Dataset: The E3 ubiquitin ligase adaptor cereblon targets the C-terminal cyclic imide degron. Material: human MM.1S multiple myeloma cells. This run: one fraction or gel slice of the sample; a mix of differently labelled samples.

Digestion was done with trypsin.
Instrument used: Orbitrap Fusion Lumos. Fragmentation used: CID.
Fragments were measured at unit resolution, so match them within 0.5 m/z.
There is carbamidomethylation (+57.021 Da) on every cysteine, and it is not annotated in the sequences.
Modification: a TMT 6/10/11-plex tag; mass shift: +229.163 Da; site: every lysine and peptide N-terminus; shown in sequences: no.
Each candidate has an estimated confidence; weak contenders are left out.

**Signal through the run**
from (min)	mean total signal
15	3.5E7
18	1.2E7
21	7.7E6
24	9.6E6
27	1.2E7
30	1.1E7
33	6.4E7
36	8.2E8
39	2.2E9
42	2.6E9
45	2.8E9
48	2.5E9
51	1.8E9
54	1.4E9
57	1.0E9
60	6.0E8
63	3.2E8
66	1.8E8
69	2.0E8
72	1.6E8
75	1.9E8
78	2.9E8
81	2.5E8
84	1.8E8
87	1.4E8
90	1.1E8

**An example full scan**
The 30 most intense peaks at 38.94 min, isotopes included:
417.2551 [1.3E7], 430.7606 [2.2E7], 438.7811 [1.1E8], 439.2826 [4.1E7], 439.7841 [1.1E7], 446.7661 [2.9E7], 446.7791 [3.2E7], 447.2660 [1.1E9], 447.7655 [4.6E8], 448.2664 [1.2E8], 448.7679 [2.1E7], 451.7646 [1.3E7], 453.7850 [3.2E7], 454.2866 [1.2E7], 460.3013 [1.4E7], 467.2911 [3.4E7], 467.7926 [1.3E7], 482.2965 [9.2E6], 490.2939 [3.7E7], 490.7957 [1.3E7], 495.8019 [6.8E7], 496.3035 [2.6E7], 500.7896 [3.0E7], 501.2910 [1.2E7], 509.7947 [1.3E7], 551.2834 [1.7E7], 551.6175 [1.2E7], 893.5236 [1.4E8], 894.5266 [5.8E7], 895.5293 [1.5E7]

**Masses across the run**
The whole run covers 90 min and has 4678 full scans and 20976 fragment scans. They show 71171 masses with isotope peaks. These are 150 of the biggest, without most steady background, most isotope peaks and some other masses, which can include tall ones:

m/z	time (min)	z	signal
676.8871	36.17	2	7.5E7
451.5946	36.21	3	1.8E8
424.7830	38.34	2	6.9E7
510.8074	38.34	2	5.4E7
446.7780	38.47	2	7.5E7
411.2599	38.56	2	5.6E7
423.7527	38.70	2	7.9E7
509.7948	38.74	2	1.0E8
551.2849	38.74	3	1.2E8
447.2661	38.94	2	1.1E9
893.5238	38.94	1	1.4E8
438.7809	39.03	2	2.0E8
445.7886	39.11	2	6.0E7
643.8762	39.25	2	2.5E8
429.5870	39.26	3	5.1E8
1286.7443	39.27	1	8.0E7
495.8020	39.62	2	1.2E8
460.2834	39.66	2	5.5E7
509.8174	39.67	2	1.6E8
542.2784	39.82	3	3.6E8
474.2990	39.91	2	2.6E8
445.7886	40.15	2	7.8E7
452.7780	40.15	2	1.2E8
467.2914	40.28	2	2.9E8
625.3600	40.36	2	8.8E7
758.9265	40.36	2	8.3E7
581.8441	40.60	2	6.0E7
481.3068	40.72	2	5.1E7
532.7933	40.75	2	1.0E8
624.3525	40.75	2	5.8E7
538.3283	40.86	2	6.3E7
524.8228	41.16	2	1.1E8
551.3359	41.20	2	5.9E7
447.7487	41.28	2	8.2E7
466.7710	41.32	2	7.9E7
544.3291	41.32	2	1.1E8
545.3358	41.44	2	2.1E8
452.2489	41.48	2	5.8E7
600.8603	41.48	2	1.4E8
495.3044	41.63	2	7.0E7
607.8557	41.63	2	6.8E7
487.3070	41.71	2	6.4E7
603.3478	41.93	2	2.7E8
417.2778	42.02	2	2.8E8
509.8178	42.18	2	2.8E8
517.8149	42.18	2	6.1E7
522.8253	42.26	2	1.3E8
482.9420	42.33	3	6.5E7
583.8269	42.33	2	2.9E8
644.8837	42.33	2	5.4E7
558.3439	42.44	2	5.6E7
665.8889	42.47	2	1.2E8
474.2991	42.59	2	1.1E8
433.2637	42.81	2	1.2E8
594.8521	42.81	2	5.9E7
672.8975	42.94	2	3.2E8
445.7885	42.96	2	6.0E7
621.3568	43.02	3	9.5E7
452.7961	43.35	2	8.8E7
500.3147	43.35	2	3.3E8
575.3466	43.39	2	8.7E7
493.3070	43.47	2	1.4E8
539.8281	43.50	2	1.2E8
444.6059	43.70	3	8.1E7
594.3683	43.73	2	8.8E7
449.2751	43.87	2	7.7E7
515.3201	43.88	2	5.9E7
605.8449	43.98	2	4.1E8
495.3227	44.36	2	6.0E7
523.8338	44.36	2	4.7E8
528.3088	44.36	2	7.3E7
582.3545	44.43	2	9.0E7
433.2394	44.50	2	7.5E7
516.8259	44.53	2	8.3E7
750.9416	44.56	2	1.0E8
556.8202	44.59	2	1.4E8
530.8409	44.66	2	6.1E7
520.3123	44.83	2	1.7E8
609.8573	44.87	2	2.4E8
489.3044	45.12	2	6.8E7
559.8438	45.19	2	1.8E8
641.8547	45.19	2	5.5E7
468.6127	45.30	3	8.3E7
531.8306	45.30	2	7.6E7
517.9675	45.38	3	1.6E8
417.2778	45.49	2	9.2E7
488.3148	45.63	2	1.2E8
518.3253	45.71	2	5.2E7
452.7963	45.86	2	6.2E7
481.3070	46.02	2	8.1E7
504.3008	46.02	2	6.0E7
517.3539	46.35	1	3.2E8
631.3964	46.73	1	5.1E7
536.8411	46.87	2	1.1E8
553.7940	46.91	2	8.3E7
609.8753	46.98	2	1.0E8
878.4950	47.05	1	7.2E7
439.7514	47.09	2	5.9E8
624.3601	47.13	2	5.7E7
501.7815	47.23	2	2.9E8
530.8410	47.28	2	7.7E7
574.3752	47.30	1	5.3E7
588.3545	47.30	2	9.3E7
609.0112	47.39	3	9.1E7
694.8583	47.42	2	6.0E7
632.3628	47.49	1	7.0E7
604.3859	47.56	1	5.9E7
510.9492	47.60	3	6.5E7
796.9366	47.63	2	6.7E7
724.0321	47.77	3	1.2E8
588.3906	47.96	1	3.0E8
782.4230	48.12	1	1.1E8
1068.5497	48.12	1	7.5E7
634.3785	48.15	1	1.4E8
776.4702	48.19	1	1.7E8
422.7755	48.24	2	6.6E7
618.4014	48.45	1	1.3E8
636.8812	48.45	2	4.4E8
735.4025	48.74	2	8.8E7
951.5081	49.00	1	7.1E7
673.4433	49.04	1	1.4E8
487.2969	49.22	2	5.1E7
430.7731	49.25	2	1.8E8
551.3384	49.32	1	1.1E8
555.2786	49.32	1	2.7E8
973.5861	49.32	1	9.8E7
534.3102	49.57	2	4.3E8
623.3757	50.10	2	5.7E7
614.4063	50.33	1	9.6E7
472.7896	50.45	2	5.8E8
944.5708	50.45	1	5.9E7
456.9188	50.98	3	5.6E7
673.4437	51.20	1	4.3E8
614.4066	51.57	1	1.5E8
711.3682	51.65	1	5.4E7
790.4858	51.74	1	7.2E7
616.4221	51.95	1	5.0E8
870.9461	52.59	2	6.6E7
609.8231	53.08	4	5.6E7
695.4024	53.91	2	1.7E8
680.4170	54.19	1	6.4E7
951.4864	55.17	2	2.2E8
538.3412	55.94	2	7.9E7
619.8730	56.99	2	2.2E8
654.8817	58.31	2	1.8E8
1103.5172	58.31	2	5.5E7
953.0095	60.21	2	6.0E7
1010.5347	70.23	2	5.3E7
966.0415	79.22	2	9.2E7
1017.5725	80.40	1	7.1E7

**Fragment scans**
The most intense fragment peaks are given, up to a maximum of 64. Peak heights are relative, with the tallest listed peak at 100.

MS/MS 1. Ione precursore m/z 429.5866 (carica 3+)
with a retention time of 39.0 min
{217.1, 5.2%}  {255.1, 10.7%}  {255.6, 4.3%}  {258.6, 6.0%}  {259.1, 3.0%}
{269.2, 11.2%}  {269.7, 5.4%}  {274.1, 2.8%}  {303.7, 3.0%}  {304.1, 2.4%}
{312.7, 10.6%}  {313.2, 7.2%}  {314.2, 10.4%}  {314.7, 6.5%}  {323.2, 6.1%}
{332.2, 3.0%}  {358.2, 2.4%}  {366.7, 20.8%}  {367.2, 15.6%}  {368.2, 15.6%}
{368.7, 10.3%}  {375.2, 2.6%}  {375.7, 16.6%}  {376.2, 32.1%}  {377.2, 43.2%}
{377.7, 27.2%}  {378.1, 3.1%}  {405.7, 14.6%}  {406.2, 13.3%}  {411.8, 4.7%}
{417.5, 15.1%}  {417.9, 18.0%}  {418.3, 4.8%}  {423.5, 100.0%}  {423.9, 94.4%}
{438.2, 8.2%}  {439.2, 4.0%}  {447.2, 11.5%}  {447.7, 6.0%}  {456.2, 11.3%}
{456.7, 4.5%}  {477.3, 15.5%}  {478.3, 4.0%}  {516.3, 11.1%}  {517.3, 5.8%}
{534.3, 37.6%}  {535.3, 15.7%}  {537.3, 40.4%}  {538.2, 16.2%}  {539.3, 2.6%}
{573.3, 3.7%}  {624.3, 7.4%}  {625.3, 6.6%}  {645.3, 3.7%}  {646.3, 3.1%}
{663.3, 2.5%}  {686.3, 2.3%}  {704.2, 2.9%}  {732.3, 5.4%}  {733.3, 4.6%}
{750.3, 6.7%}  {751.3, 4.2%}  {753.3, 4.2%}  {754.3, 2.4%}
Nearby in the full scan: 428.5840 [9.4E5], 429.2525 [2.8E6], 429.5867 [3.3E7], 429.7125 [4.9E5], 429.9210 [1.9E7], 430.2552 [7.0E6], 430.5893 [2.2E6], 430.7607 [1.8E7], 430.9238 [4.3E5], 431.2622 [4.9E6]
Ion assignments: y1 +K 376.2 | y2 +T 477.3 | y3 +G 534.3 | y4 +E 663.3 | y4^2 332.2 | y5 +S 750.3 | y5^2 375.7 | b1 +H 367.2 | b2 +A 438.2 | b3 +V 537.3 | b3^2 269.2 | b4 +S 624.3 | b4^2 312.7 | b5 +E 753.3 | b5^2 377.2 | b6^2 +G 405.7 | b7^2 +T 456.2 | y1-18 358.2 | y3-18 516.3 | y5-18^2 366.7 | b7-18^2 447.2 | precursor-18^3 423.5 | y2+i 478.3 | y3+i 535.3 | b3+i 538.2 | y5+i 751.3 | b5+i 754.3
Likeliest peptide: HAVSEGTK
How sure: very strong
From: Histone H2B type 1-D (H2BC5, P58876) (or a close relative)

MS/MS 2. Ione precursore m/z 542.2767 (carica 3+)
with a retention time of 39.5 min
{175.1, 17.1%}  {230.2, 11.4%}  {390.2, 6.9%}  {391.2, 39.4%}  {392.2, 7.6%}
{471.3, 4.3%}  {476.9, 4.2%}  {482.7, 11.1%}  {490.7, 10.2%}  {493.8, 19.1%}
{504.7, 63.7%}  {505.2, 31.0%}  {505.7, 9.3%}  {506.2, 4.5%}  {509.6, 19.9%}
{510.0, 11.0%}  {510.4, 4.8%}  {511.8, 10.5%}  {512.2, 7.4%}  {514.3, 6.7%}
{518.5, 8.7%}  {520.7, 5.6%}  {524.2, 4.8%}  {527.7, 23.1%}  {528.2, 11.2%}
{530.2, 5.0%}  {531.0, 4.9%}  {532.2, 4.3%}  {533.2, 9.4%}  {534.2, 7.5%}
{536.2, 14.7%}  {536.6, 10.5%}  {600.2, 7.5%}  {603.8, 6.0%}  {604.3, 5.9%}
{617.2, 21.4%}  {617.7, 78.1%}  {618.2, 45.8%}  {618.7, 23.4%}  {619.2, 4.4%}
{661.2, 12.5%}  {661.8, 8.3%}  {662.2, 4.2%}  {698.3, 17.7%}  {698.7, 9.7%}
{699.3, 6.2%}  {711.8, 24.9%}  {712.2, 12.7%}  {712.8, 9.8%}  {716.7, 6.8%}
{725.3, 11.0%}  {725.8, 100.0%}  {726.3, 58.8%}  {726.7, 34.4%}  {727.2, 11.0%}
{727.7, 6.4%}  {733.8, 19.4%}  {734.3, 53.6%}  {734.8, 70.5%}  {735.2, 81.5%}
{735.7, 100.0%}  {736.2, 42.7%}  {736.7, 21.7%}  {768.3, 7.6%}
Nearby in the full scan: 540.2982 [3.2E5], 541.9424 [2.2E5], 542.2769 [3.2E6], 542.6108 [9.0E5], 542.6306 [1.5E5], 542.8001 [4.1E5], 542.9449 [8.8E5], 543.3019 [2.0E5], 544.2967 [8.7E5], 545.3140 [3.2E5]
Ion assignments: y1 +R 175.1 | y3 +SE 391.2 | y5 +PE 617.2 | b1 +C 390.2 | b4^2 +CTK 504.7 | b6^2 +PE 617.7 | b7^2 +S 661.2 | b8^2 +E 725.8 | precursor-18^3 536.6 | y3+i 392.2
Likeliest peptide: CCTKPESER
How sure: very strong
From: Albumin (ALB, P02769, Bos taurus)

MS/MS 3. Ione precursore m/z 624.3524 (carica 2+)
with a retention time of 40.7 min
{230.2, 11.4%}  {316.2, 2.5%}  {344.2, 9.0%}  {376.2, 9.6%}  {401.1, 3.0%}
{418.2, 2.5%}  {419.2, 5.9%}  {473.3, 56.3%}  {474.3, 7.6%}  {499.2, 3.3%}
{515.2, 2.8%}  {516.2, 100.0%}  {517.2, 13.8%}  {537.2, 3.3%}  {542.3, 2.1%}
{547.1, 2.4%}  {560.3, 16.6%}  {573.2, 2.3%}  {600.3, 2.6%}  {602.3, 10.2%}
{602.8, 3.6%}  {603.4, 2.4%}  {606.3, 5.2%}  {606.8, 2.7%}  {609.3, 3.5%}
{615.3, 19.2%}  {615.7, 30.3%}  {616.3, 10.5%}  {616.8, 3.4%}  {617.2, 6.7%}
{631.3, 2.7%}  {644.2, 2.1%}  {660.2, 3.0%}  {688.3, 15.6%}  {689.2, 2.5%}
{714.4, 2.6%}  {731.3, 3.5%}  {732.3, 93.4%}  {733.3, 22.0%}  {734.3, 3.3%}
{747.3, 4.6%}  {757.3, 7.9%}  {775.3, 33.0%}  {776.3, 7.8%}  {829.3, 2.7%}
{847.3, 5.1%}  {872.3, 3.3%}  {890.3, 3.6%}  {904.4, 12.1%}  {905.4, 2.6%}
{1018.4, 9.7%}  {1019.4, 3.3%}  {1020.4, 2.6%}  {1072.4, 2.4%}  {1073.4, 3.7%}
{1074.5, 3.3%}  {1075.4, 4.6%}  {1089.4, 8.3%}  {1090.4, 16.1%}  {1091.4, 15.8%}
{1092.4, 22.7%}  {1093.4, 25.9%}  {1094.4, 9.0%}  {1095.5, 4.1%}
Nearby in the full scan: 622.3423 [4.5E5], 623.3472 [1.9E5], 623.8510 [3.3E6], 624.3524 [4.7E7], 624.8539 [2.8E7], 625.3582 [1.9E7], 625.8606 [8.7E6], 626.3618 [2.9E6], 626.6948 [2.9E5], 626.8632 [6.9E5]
Ion assignments: y1 +K 376.2 | y2 +P 473.3 | y3 +S 560.3 | y4 +A 631.3 | y5 +T 732.3 | y6 +D 847.3 | y7 +G 904.4 | b1 +N 344.2 | b2 +G 401.1 | b3 +D 516.2 | b4 +T 617.2 | b5 +A 688.3 | b6 +S 775.3 | b7 +P 872.3 | y3-18 542.3 | y5-18 714.4 | y6-18 829.3 | b3-17 499.2 | b4-17 600.3 | b6-18 757.3 | a5 660.2 | precursor-18^2 615.7 | y2+i 474.3 | b3+i 517.2 | b5+i 689.2 | y5+i 733.3 | b6+i 776.3 | y7+i 905.4
Likeliest peptide: NGDTASPK
How sure: very strong
From: Protein disulfide-isomerase (P4HB, P07237)

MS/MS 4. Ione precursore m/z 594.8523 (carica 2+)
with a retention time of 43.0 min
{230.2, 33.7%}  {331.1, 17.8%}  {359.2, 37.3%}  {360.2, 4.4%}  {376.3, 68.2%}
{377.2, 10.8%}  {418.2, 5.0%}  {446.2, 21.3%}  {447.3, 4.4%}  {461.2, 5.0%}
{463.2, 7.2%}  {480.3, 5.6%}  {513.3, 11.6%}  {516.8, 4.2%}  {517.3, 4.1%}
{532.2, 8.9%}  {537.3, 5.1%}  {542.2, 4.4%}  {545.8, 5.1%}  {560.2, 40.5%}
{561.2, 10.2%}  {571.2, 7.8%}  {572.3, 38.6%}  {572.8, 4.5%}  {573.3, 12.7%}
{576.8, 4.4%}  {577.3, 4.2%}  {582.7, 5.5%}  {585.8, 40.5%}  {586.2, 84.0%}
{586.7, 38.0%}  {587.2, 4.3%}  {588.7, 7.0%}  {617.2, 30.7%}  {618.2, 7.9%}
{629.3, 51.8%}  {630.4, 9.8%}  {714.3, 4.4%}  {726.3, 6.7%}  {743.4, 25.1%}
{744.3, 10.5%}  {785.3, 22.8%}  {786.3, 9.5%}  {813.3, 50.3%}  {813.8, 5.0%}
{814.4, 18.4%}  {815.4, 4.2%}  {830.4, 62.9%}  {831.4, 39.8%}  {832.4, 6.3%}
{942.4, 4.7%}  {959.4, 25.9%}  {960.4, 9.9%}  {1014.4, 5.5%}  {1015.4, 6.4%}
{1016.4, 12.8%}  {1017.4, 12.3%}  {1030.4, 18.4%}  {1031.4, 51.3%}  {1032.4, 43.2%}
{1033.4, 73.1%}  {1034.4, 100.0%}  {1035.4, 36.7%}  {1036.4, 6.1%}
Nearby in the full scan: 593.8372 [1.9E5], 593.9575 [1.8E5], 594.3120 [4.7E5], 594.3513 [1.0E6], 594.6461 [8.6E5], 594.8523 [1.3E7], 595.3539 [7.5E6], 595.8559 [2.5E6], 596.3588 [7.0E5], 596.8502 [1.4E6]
Ion assignments: y1 +K 376.3 | y3 +PV 572.3 | y4 +G 629.3 | y5 +N 743.4 | y6 +S 830.4 | b1 +E 359.2 | b2 +S 446.2 | b3 +N 560.2 | b4 +G 617.2 | b5 +P 714.3 | b6 +V 813.3 | y5-17 726.3 | b3-18 542.2 | a1 331.1 | a2 418.2 | a3 532.2 | a6 785.3 | precursor-18^2 586.2 | b1+i 360.2 | y1+i 377.2 | b2+i 447.3 | b3+i 561.2 | b4+i 618.2 | y4+i 630.4 | y5+i 744.3 | y6+i 831.4
Likeliest peptide: ESNGPVK
How sure: very strong
From: Superoxide dismutase [Cu-Zn] (SOD1, P00441)

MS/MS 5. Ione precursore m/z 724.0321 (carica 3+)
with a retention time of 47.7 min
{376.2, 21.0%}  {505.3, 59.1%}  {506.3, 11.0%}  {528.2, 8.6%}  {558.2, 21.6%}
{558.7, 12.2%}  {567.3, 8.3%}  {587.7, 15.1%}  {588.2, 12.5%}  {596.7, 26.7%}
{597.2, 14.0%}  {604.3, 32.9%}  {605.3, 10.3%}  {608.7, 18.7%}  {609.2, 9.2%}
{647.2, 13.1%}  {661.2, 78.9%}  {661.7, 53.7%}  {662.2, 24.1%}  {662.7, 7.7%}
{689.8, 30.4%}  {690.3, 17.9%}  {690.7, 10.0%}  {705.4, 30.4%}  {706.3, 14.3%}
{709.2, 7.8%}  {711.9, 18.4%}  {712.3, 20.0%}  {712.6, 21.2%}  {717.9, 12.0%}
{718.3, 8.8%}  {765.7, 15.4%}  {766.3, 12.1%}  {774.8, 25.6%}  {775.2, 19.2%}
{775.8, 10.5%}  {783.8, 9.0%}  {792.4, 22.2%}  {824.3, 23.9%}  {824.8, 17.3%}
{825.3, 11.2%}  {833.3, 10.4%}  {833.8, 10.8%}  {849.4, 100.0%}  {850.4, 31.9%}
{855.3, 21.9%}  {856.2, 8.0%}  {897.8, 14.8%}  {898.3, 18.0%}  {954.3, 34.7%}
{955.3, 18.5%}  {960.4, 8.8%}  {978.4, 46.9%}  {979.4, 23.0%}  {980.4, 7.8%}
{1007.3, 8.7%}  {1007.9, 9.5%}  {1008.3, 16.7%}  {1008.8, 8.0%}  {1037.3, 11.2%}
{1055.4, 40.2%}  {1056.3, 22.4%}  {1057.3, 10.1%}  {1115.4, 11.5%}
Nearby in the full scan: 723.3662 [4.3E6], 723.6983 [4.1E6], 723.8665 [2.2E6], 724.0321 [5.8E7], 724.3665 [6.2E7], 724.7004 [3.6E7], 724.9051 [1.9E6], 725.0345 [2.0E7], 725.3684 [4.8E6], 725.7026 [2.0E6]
Ion assignments: y1 +K 376.2 | y2 +E 505.3 | y3 +V 604.3 | y4 +T 705.4 | y5 +S 792.4 | y6 +G 849.4 | y7 +E 978.4 | y8 +H 1115.4 | y8^2 558.2 | y9^2 +T 608.7 | b3 +SYS 567.3 | b5 +CQ 855.3 | b6 +V 954.3 | b7 +T 1055.4 | b7^2 528.2 | b8^2 +H 596.7 | b9^2 +E 661.2 | b10^2 +G 689.8 | b12^2 +ST 783.8 | b13^2 +V 833.3 | b14^2 +E 897.8 | b4-18 709.2 | precursor-18^3 718.3 | y2+i 506.3 | y3+i 605.3 | y4+i 706.3 | y6+i 850.4 | b5+i 856.2 | b6+i 955.3 | y7+i 979.4 | b7+i 1056.3
Likeliest peptide: SYSCQVTHEGSTVEK
How sure: very strong
From: Immunoglobulin lambda-1 light chain (P0DOX8) (or a close relative)

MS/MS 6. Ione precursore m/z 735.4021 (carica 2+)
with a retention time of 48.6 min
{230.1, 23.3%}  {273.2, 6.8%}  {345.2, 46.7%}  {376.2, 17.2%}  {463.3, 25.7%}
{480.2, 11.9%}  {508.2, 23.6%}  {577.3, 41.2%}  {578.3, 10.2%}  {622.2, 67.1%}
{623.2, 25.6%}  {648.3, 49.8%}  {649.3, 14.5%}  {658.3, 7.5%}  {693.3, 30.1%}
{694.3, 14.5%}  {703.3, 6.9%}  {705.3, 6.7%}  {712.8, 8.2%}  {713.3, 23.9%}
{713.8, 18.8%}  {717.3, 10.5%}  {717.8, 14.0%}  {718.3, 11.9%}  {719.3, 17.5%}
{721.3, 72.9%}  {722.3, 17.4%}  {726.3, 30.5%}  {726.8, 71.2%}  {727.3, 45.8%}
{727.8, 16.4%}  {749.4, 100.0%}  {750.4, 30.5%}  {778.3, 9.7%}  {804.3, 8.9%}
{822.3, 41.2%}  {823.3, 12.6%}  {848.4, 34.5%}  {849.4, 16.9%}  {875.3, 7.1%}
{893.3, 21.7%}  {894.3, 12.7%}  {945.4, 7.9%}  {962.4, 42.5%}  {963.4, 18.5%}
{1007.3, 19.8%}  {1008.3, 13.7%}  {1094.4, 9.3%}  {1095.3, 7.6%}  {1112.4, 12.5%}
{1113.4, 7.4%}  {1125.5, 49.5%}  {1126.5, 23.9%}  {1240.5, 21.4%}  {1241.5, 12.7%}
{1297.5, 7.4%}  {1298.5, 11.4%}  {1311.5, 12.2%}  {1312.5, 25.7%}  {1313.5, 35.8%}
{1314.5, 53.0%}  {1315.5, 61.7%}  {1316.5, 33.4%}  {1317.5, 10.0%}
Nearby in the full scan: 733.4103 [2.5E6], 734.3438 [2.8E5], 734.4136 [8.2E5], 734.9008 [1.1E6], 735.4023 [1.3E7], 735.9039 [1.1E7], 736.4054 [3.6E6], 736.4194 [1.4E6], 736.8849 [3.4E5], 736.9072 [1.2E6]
Ion assignments: y1 +K 376.2 | y2 +S 463.3 | y3 +N 577.3 | y4 +A 648.3 | y5 +T 749.4 | y6 +V 848.4 | y7 +N 962.4 | y8 +Y 1125.5 | b1 +D 345.2 | b2 +Y 508.2 | b3 +N 622.2 | b4 +V 721.3 | b5 +T 822.3 | b6 +A 893.3 | b7 +N 1007.3 | b8 +S 1094.4 | y7-17 945.4 | b4-18 703.3 | b5-18 804.3 | b6-18 875.3 | a2 480.2 | precursor-18^2 726.8 | precursor-17^2 727.3 | y3+i 578.3 | b3+i 623.2 | y4+i 649.3 | b4+i 722.3 | y5+i 750.4 | b5+i 823.3 | y6+i 849.4 | b6+i 894.3 | y7+i 963.4 | b7+i 1008.3 | b8+i 1095.3 | y8+i 1126.5
Likeliest peptide: DYNVTANSK
How sure: very strong
From: L-lactate dehydrogenase A chain (LDHA, P00338)

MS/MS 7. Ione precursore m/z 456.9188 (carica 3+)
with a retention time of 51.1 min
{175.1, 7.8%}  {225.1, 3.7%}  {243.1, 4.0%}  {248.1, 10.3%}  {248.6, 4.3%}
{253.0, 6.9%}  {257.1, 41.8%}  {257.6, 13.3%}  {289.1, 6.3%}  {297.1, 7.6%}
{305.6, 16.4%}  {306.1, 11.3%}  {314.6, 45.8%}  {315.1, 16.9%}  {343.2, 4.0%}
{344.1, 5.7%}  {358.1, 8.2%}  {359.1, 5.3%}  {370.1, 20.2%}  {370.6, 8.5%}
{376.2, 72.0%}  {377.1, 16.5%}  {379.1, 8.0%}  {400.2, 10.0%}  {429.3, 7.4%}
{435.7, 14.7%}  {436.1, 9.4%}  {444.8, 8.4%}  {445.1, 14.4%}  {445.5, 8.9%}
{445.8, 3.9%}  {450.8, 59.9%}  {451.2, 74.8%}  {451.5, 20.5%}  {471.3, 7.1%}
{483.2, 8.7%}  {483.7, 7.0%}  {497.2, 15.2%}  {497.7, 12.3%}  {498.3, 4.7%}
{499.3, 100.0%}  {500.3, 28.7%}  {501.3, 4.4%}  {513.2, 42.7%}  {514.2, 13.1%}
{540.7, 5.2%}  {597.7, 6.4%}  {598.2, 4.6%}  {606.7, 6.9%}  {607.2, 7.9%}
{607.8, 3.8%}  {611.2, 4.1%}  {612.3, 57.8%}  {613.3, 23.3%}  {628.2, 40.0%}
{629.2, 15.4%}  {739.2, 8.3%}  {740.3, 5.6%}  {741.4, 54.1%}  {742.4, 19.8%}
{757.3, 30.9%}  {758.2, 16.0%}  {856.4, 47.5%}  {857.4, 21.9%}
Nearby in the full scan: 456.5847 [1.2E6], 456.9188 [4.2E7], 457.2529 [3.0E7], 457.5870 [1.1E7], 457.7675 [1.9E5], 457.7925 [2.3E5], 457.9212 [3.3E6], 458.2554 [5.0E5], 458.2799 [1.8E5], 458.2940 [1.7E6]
Ion assignments: y1 +R 175.1 | y2 +N 289.1 | y3 +S 376.2 | y4 +H 513.2 | y4^2 257.1 | y5 +D 628.2 | y5^2 314.6 | y6 +E 757.3 | y6^2 379.1 | y7^2 +I 435.7 | b1 +L 343.2 | b2 +G 400.2 | b3 +V 499.3 | b4 +I 612.3 | b5 +E 741.4 | b6 +D 856.4 | b7^2 +H 497.2 | b8^2 +S 540.7 | b9^2 +N 597.7 | y3-18 358.1 | y5-17 611.2 | y5-18^2 305.6 | y6-18 739.2 | y6-18^2 370.1 | a3 471.3 | precursor-18^3 451.2 | y3+i 377.1 | b3+i 500.3 | y4+i 514.2 | b4+i 613.3 | y5+i 629.2 | b5+i 742.4 | y6+i 758.2 | b6+i 857.4
Likeliest peptide: LGVIEDHSNR
How sure: very strong
From: Endoplasmin (HSP90B1, P14625) (or a close relative)

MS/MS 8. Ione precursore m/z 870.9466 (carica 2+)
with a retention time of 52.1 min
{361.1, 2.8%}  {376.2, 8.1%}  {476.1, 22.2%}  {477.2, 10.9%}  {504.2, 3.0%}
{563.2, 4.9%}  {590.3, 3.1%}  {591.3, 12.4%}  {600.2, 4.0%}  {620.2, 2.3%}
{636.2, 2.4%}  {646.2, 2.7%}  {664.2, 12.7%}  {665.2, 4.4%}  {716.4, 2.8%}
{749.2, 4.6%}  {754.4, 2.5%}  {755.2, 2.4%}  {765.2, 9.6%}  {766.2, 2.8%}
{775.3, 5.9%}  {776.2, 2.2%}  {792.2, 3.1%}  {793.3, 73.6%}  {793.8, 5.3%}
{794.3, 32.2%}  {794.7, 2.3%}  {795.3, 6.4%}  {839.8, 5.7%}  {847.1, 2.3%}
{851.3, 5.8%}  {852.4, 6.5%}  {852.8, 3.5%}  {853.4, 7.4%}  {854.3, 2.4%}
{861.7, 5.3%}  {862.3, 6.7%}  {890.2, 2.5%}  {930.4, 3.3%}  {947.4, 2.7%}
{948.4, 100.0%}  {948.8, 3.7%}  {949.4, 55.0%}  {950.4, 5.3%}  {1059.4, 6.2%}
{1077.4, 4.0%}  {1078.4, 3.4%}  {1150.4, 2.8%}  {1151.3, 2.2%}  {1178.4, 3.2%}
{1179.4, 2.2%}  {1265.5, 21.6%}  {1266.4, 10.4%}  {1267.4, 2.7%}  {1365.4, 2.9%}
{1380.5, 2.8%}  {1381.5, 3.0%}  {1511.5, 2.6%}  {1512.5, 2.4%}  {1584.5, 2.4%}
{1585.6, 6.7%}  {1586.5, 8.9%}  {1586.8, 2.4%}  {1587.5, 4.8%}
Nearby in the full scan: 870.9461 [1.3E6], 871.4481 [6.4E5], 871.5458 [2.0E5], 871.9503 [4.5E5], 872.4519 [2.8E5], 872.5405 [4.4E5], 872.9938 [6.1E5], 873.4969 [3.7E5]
Ion assignments: y1 +K 376.2 | y2 +Q 504.2 | y3 +S 591.3 | y4 +Y 754.4 | y5 +P 851.3 | y6 +P 948.4 | y7 +E 1077.4 | y9 +ST 1265.5 | b1 +M 361.1 | b2 +D 476.1 | b3 +S 563.2 | b4 +T 664.2 | b5 +E 793.3 | b6 +P 890.2 | b8 +PY 1150.4 | b10 +SQ 1365.4 | y6-18 930.4 | b4-18 646.2 | b5-18 775.3 | a4 636.2 | a5 765.2 | b4+i 665.2 | b5-18+i 776.2 | y7+i 1078.4 | b8+i 1151.3 | y9+i 1266.4
Likeliest peptide: MDSTEPPYSQK
How sure: very strong
From: Elongation factor 1-alpha 1 (EEF1A1, P68104) (or a close relative)

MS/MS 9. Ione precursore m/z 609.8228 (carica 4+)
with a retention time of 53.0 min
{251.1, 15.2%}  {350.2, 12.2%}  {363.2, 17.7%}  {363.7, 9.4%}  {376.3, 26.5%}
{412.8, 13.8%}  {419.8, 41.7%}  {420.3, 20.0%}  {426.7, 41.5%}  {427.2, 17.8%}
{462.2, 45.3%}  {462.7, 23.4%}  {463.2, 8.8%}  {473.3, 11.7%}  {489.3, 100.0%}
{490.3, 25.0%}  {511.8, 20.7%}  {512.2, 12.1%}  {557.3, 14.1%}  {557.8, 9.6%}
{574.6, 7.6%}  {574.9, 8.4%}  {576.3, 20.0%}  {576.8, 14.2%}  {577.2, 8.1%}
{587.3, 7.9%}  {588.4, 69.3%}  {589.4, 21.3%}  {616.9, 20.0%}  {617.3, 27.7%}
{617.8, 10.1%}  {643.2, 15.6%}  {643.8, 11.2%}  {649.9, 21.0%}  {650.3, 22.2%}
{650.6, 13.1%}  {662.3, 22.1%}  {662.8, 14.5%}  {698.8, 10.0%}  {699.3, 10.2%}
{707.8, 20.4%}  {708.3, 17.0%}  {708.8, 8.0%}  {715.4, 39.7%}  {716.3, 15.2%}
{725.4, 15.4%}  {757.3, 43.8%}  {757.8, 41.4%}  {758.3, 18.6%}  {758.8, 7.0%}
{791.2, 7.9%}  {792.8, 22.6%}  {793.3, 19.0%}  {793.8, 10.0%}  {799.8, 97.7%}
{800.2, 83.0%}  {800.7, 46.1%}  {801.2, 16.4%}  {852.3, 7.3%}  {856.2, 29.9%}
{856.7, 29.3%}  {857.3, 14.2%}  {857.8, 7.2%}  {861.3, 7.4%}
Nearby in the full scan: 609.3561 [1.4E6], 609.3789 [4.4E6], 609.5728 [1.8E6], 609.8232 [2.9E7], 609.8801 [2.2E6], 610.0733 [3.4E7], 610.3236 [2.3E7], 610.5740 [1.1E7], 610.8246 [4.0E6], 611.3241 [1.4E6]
Ion assignments: y1 +K 376.3 | y2 +L 489.3 | y3 +V 588.4 | y4 +H 725.4 | y5^2 +I 419.8 | y9^2 643.2 | y10^2 +E 707.8 | y11^2 +V 757.3 | y12^2 +A 792.8 | y13^2 +H 861.3 | y13^3 574.6 | b3 +QQT 587.3 | b4 +Q 715.4 | b5 +H 852.3 | b5^2 426.7 | b6^2 +A 462.2 | b7^2 +V 511.8 | b8^2 +E 576.3 | b10^2 +GD 662.3 | b12^2 +CD 799.8 | y2+i 490.3 | y3+i 589.4 | b4+i 716.3
Likeliest peptide: QQTQHAVEGDCDIHVLK
How sure: very strong
From: Alpha-2-HS-glycoprotein (AHSG, P12763, Bos taurus)

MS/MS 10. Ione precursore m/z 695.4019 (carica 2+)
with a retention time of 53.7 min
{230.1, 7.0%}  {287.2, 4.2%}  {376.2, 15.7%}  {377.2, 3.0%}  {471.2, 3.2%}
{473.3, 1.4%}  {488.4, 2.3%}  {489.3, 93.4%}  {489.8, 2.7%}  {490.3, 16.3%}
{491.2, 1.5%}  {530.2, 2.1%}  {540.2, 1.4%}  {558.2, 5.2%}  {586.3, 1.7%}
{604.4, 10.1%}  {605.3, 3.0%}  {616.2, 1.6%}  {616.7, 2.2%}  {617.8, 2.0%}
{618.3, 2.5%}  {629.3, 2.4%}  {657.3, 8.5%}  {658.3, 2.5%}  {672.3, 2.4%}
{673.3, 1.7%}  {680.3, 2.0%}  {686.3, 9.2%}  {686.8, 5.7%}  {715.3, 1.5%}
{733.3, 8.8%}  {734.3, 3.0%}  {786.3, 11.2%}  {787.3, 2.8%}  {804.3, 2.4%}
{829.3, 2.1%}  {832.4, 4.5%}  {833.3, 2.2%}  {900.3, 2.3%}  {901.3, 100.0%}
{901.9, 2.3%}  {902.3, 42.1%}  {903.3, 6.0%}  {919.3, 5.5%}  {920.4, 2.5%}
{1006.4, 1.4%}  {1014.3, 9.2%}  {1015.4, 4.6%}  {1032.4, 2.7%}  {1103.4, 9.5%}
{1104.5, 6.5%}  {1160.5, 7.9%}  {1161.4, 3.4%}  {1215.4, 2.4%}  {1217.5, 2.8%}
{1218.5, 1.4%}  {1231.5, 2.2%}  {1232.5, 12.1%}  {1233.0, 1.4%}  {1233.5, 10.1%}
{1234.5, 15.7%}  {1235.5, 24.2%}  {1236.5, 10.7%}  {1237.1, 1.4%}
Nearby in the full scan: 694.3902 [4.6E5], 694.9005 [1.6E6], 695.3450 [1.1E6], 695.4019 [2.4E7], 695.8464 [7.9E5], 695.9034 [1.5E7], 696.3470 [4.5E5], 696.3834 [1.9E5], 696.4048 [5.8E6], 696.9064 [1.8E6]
Ion assignments: y1 +K 376.2 | y2 +I 489.3 | y3 +D 604.4 | y4 +E 733.3 | y5 +V 832.4 | y6 +S 919.3 | y8 +PS 1103.4 | b1 +G 287.2 | b4 +PSS 558.2 | b5 +V 657.3 | b6 +E 786.3 | b7 +D 901.3 | b8 +I 1014.3 | y4-18 715.3 | b4-18 540.2 | a4 530.2 | a5 629.3 | precursor-18^2 686.3 | y1+i 377.2 | y3+i 605.3 | b5+i 658.3 | y4+i 734.3 | b6+i 787.3 | y5+i 833.3 | y6+i 920.4 | b8+i 1015.4 | y8+i 1104.5
Likeliest peptide: GPSSVEDIK
How sure: very strong
From: Nucleophosmin (NPM1, P06748)

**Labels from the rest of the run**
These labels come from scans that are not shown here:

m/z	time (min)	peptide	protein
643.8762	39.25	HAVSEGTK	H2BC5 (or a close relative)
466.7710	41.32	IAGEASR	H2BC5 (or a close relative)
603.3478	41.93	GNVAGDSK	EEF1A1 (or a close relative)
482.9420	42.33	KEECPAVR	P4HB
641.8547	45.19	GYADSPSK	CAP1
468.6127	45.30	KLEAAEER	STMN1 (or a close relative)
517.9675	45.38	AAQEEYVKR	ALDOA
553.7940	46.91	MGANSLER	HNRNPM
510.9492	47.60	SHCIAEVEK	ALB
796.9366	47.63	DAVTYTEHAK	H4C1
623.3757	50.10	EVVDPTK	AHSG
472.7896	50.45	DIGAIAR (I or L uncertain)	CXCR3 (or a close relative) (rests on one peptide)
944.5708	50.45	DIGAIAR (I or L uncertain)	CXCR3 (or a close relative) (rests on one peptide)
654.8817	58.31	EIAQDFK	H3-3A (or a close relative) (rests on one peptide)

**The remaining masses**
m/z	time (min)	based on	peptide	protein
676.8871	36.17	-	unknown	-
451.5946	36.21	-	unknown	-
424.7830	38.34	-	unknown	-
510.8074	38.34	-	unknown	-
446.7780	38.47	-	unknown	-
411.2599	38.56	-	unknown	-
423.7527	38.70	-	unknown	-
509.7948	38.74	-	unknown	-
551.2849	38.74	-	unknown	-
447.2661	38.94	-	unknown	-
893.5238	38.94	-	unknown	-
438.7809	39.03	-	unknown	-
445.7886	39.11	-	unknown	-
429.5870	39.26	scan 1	HAVSEGTK	H2BC5 (or a close relative)
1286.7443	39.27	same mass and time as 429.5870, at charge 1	HAVSEGTK	H2BC5 (or a close relative)
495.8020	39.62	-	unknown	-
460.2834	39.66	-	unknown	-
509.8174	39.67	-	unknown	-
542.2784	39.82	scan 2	CCTKPESER	ALB
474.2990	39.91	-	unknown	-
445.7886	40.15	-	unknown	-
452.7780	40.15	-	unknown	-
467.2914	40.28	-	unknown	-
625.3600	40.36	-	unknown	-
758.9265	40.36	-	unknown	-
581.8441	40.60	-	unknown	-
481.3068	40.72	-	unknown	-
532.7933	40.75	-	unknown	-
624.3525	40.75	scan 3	NGDTASPK	P4HB
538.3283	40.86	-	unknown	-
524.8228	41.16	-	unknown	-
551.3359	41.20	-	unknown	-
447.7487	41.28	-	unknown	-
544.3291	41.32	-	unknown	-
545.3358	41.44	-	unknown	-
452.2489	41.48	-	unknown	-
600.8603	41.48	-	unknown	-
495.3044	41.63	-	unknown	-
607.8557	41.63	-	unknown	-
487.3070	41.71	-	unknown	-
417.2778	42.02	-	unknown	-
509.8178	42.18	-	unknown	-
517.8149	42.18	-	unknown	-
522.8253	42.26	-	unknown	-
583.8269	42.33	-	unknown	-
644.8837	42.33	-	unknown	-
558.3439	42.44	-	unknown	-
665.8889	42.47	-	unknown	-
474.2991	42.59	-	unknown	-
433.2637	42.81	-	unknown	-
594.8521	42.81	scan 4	ESNGPVK	SOD1
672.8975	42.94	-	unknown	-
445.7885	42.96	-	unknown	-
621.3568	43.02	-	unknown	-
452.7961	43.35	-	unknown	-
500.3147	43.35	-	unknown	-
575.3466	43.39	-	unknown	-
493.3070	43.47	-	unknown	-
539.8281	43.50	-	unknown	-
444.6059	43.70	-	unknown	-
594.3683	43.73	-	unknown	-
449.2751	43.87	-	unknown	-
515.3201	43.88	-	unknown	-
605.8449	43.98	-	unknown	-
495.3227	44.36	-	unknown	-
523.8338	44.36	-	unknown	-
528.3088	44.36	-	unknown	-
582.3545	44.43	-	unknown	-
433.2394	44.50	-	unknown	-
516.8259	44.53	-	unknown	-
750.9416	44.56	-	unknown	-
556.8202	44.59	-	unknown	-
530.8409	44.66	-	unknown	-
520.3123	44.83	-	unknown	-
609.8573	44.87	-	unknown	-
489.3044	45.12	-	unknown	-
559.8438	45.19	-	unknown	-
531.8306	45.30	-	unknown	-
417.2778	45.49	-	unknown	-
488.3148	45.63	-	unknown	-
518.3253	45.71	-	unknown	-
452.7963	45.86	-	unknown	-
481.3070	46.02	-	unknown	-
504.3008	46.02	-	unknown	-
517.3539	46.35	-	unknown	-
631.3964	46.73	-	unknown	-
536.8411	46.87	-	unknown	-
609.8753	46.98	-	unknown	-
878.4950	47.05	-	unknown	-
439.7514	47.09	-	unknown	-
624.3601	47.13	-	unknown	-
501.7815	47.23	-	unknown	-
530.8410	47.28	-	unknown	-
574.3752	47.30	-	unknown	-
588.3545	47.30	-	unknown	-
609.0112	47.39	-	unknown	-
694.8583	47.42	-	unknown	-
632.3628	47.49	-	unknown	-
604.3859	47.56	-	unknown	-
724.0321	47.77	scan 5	SYSCQVTHEGSTVEK	Immunoglobulin lambda-1 light chain (P0DOX8) (or a close relative)
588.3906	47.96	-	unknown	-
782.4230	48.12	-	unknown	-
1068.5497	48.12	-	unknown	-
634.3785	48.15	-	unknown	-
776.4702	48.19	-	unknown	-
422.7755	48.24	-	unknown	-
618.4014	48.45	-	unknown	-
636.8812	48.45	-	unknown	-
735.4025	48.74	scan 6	DYNVTANSK	LDHA
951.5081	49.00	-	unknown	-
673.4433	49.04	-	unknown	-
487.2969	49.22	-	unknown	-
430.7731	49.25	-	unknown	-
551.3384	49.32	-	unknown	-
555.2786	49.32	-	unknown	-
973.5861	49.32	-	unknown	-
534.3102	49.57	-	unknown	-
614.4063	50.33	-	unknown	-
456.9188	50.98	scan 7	LGVIEDHSNR	HSP90B1 (or a close relative)
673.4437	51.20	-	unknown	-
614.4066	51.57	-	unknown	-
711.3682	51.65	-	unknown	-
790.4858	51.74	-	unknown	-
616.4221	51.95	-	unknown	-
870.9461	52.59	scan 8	MDSTEPPYSQK	EEF1A1 (or a close relative)
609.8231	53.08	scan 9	QQTQHAVEGDCDIHVLK	AHSG
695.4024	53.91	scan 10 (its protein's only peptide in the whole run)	GPSSVEDIK	NPM1 (rests on one peptide)
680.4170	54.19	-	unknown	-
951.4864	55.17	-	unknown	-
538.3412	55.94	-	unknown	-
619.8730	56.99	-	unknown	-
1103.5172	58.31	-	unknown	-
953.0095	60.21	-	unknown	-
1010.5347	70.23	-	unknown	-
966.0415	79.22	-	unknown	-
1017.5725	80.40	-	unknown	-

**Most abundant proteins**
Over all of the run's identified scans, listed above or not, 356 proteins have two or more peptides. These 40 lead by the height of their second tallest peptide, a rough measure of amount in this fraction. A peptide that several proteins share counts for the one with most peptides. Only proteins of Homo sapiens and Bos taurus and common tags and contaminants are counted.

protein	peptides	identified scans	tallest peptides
Histone H2B type 1-D (H2BC5, P58876) (or a close relative)	3	16	5.1E8 2.5E8 7.9E7
Heat shock cognate 71 kDa protein (HSPA8, P11142)	8	20	1.8E8 1.4E8 9.8E7
Immunoglobulin lambda-1 light chain (P0DOX8) (or a close relative)	2	4	3.9E8 1.2E8
Elongation factor 1-alpha 1 (EEF1A1, P68104) (or a close relative)	4	19	2.7E8 6.6E7 6.9E6
Albumin (ALB, P02769, Bos taurus)	18	49	3.6E8 6.5E7 6.3E7
Protein disulfide-isomerase (P4HB, P07237)	6	11	6.5E7 5.8E7 1.3E7
Alpha-2-HS-glycoprotein (AHSG, P12763, Bos taurus)	4	8	5.7E7 5.6E7 2.8E6
Stathmin (STMN1, P16949)	6	17	8.3E7 5.0E7 4.9E7
Fructose-bisphosphate aldolase A (ALDOA, P04075)	5	15	1.6E8 4.8E7 3.7E7
Endoplasmic reticulum chaperone BiP (HSPA5, P11021)	7	20	4.9E7 4.2E7 1.7E7
Actin, cytoplasmic 2 (ACTG1, P63261) (or a close relative)	7	26	3.2E8 4.0E7 3.3E7
Vimentin (VIM, P08670)	8	20	1.2E8 3.9E7 1.3E7
Heterogeneous nuclear ribonucleoprotein U (HNRNPU, Q00839)	4	10	4.0E7 3.5E7 6.9E6
10 kDa heat shock protein, mitochondrial (HSPE1, P61604)	2	6	2.7E8 3.4E7
Heat shock protein HSP 90-beta (HSP90AB1, P08238)	12	32	4.5E7 3.3E7 1.7E7
Ubiquitin carboxyl-terminal hydrolase isozyme L1 (UCHL1, P09936)	3	5	3.8E7 3.2E7 1.3E5
Heterogeneous nuclear ribonucleoprotein M (HNRNPM, P52272)	7	11	8.3E7 3.1E7 2.8E7
Superoxide dismutase [Cu-Zn] (SOD1, P00441)	3	4	5.9E7 3.1E7 7.3E6
Endoplasmin (HSP90B1, P14625)	6	17	5.6E7 2.6E7 2.3E7
Myosin-9 (MYH9, P35579)	17	31	2.4E7 2.3E7 1.8E7
Tubulin beta-4B chain (TUBB4B, P68371) (or a close relative)	7	27	3.1E7 2.3E7 1.9E7
14-3-3 protein epsilon (YWHAE, P62258)	2	4	2.8E7 2.3E7
Histone H4 (H4C1, P62805)	2	11	4.2E8 2.1E7
Proliferation-associated protein 2G4 (PA2G4, Q9UQ80)	3	8	3.2E7 2.1E7 1.4E7
Large ribosomal subunit protein eL30 (RPL30, P62888)	2	5	3.2E7 2.0E7
Annexin A6 (ANXA6, P08133)	6	16	2.7E7 1.8E7 1.0E7
Coronin-1A (CORO1A, P31146)	2	4	3.7E7 1.8E7
Annexin A2 (ANXA2, P07355)	6	14	2.4E7 1.7E7 6.5E6
ATP synthase F(1) complex subunit beta, mitochondrial (ATP5F1B, P06576)	2	10	1.9E7 1.7E7
Calreticulin (CALR, P27797)	3	6	3.0E7 1.7E7 2.9E6
Poly [ADP-ribose] polymerase 1 (PARP1, P09874)	6	11	1.7E7 1.5E7 1.1E7
THO complex subunit 4 (ALYREF, Q86V81)	2	3	2.0E7 1.5E7
ATP synthase F(1) complex subunit alpha, mitochondrial (ATP5F1A, P25705)	5	11	3.8E7 1.4E7 1.9E6
Hematopoietic lineage cell-specific protein (HCLS1, P14317)	5	15	3.3E7 1.3E7 2.4E6
Non-POU domain-containing octamer-binding protein (NONO, Q15233)	5	10	2.3E7 1.3E7 2.5E6
B-cell receptor-associated protein 31 (BCAP31, P51572)	3	6	2.0E7 1.2E7 8.4E6
Ribosome-binding protein 1 (RRBP1, Q9P2E9)	9	24	1.3E7 1.1E7 5.6E6
Adenylyl cyclase-associated protein 1 (CAP1, Q01518)	5	11	5.5E7 1.1E7 8.0E6
60 kDa heat shock protein, mitochondrial (HSPD1, P10809)	6	17	3.2E7 1.0E7 7.3E6
Stress-70 protein, mitochondrial (HSPA9, P38646)	5	13	1.1E7 1.0E7 7.3E6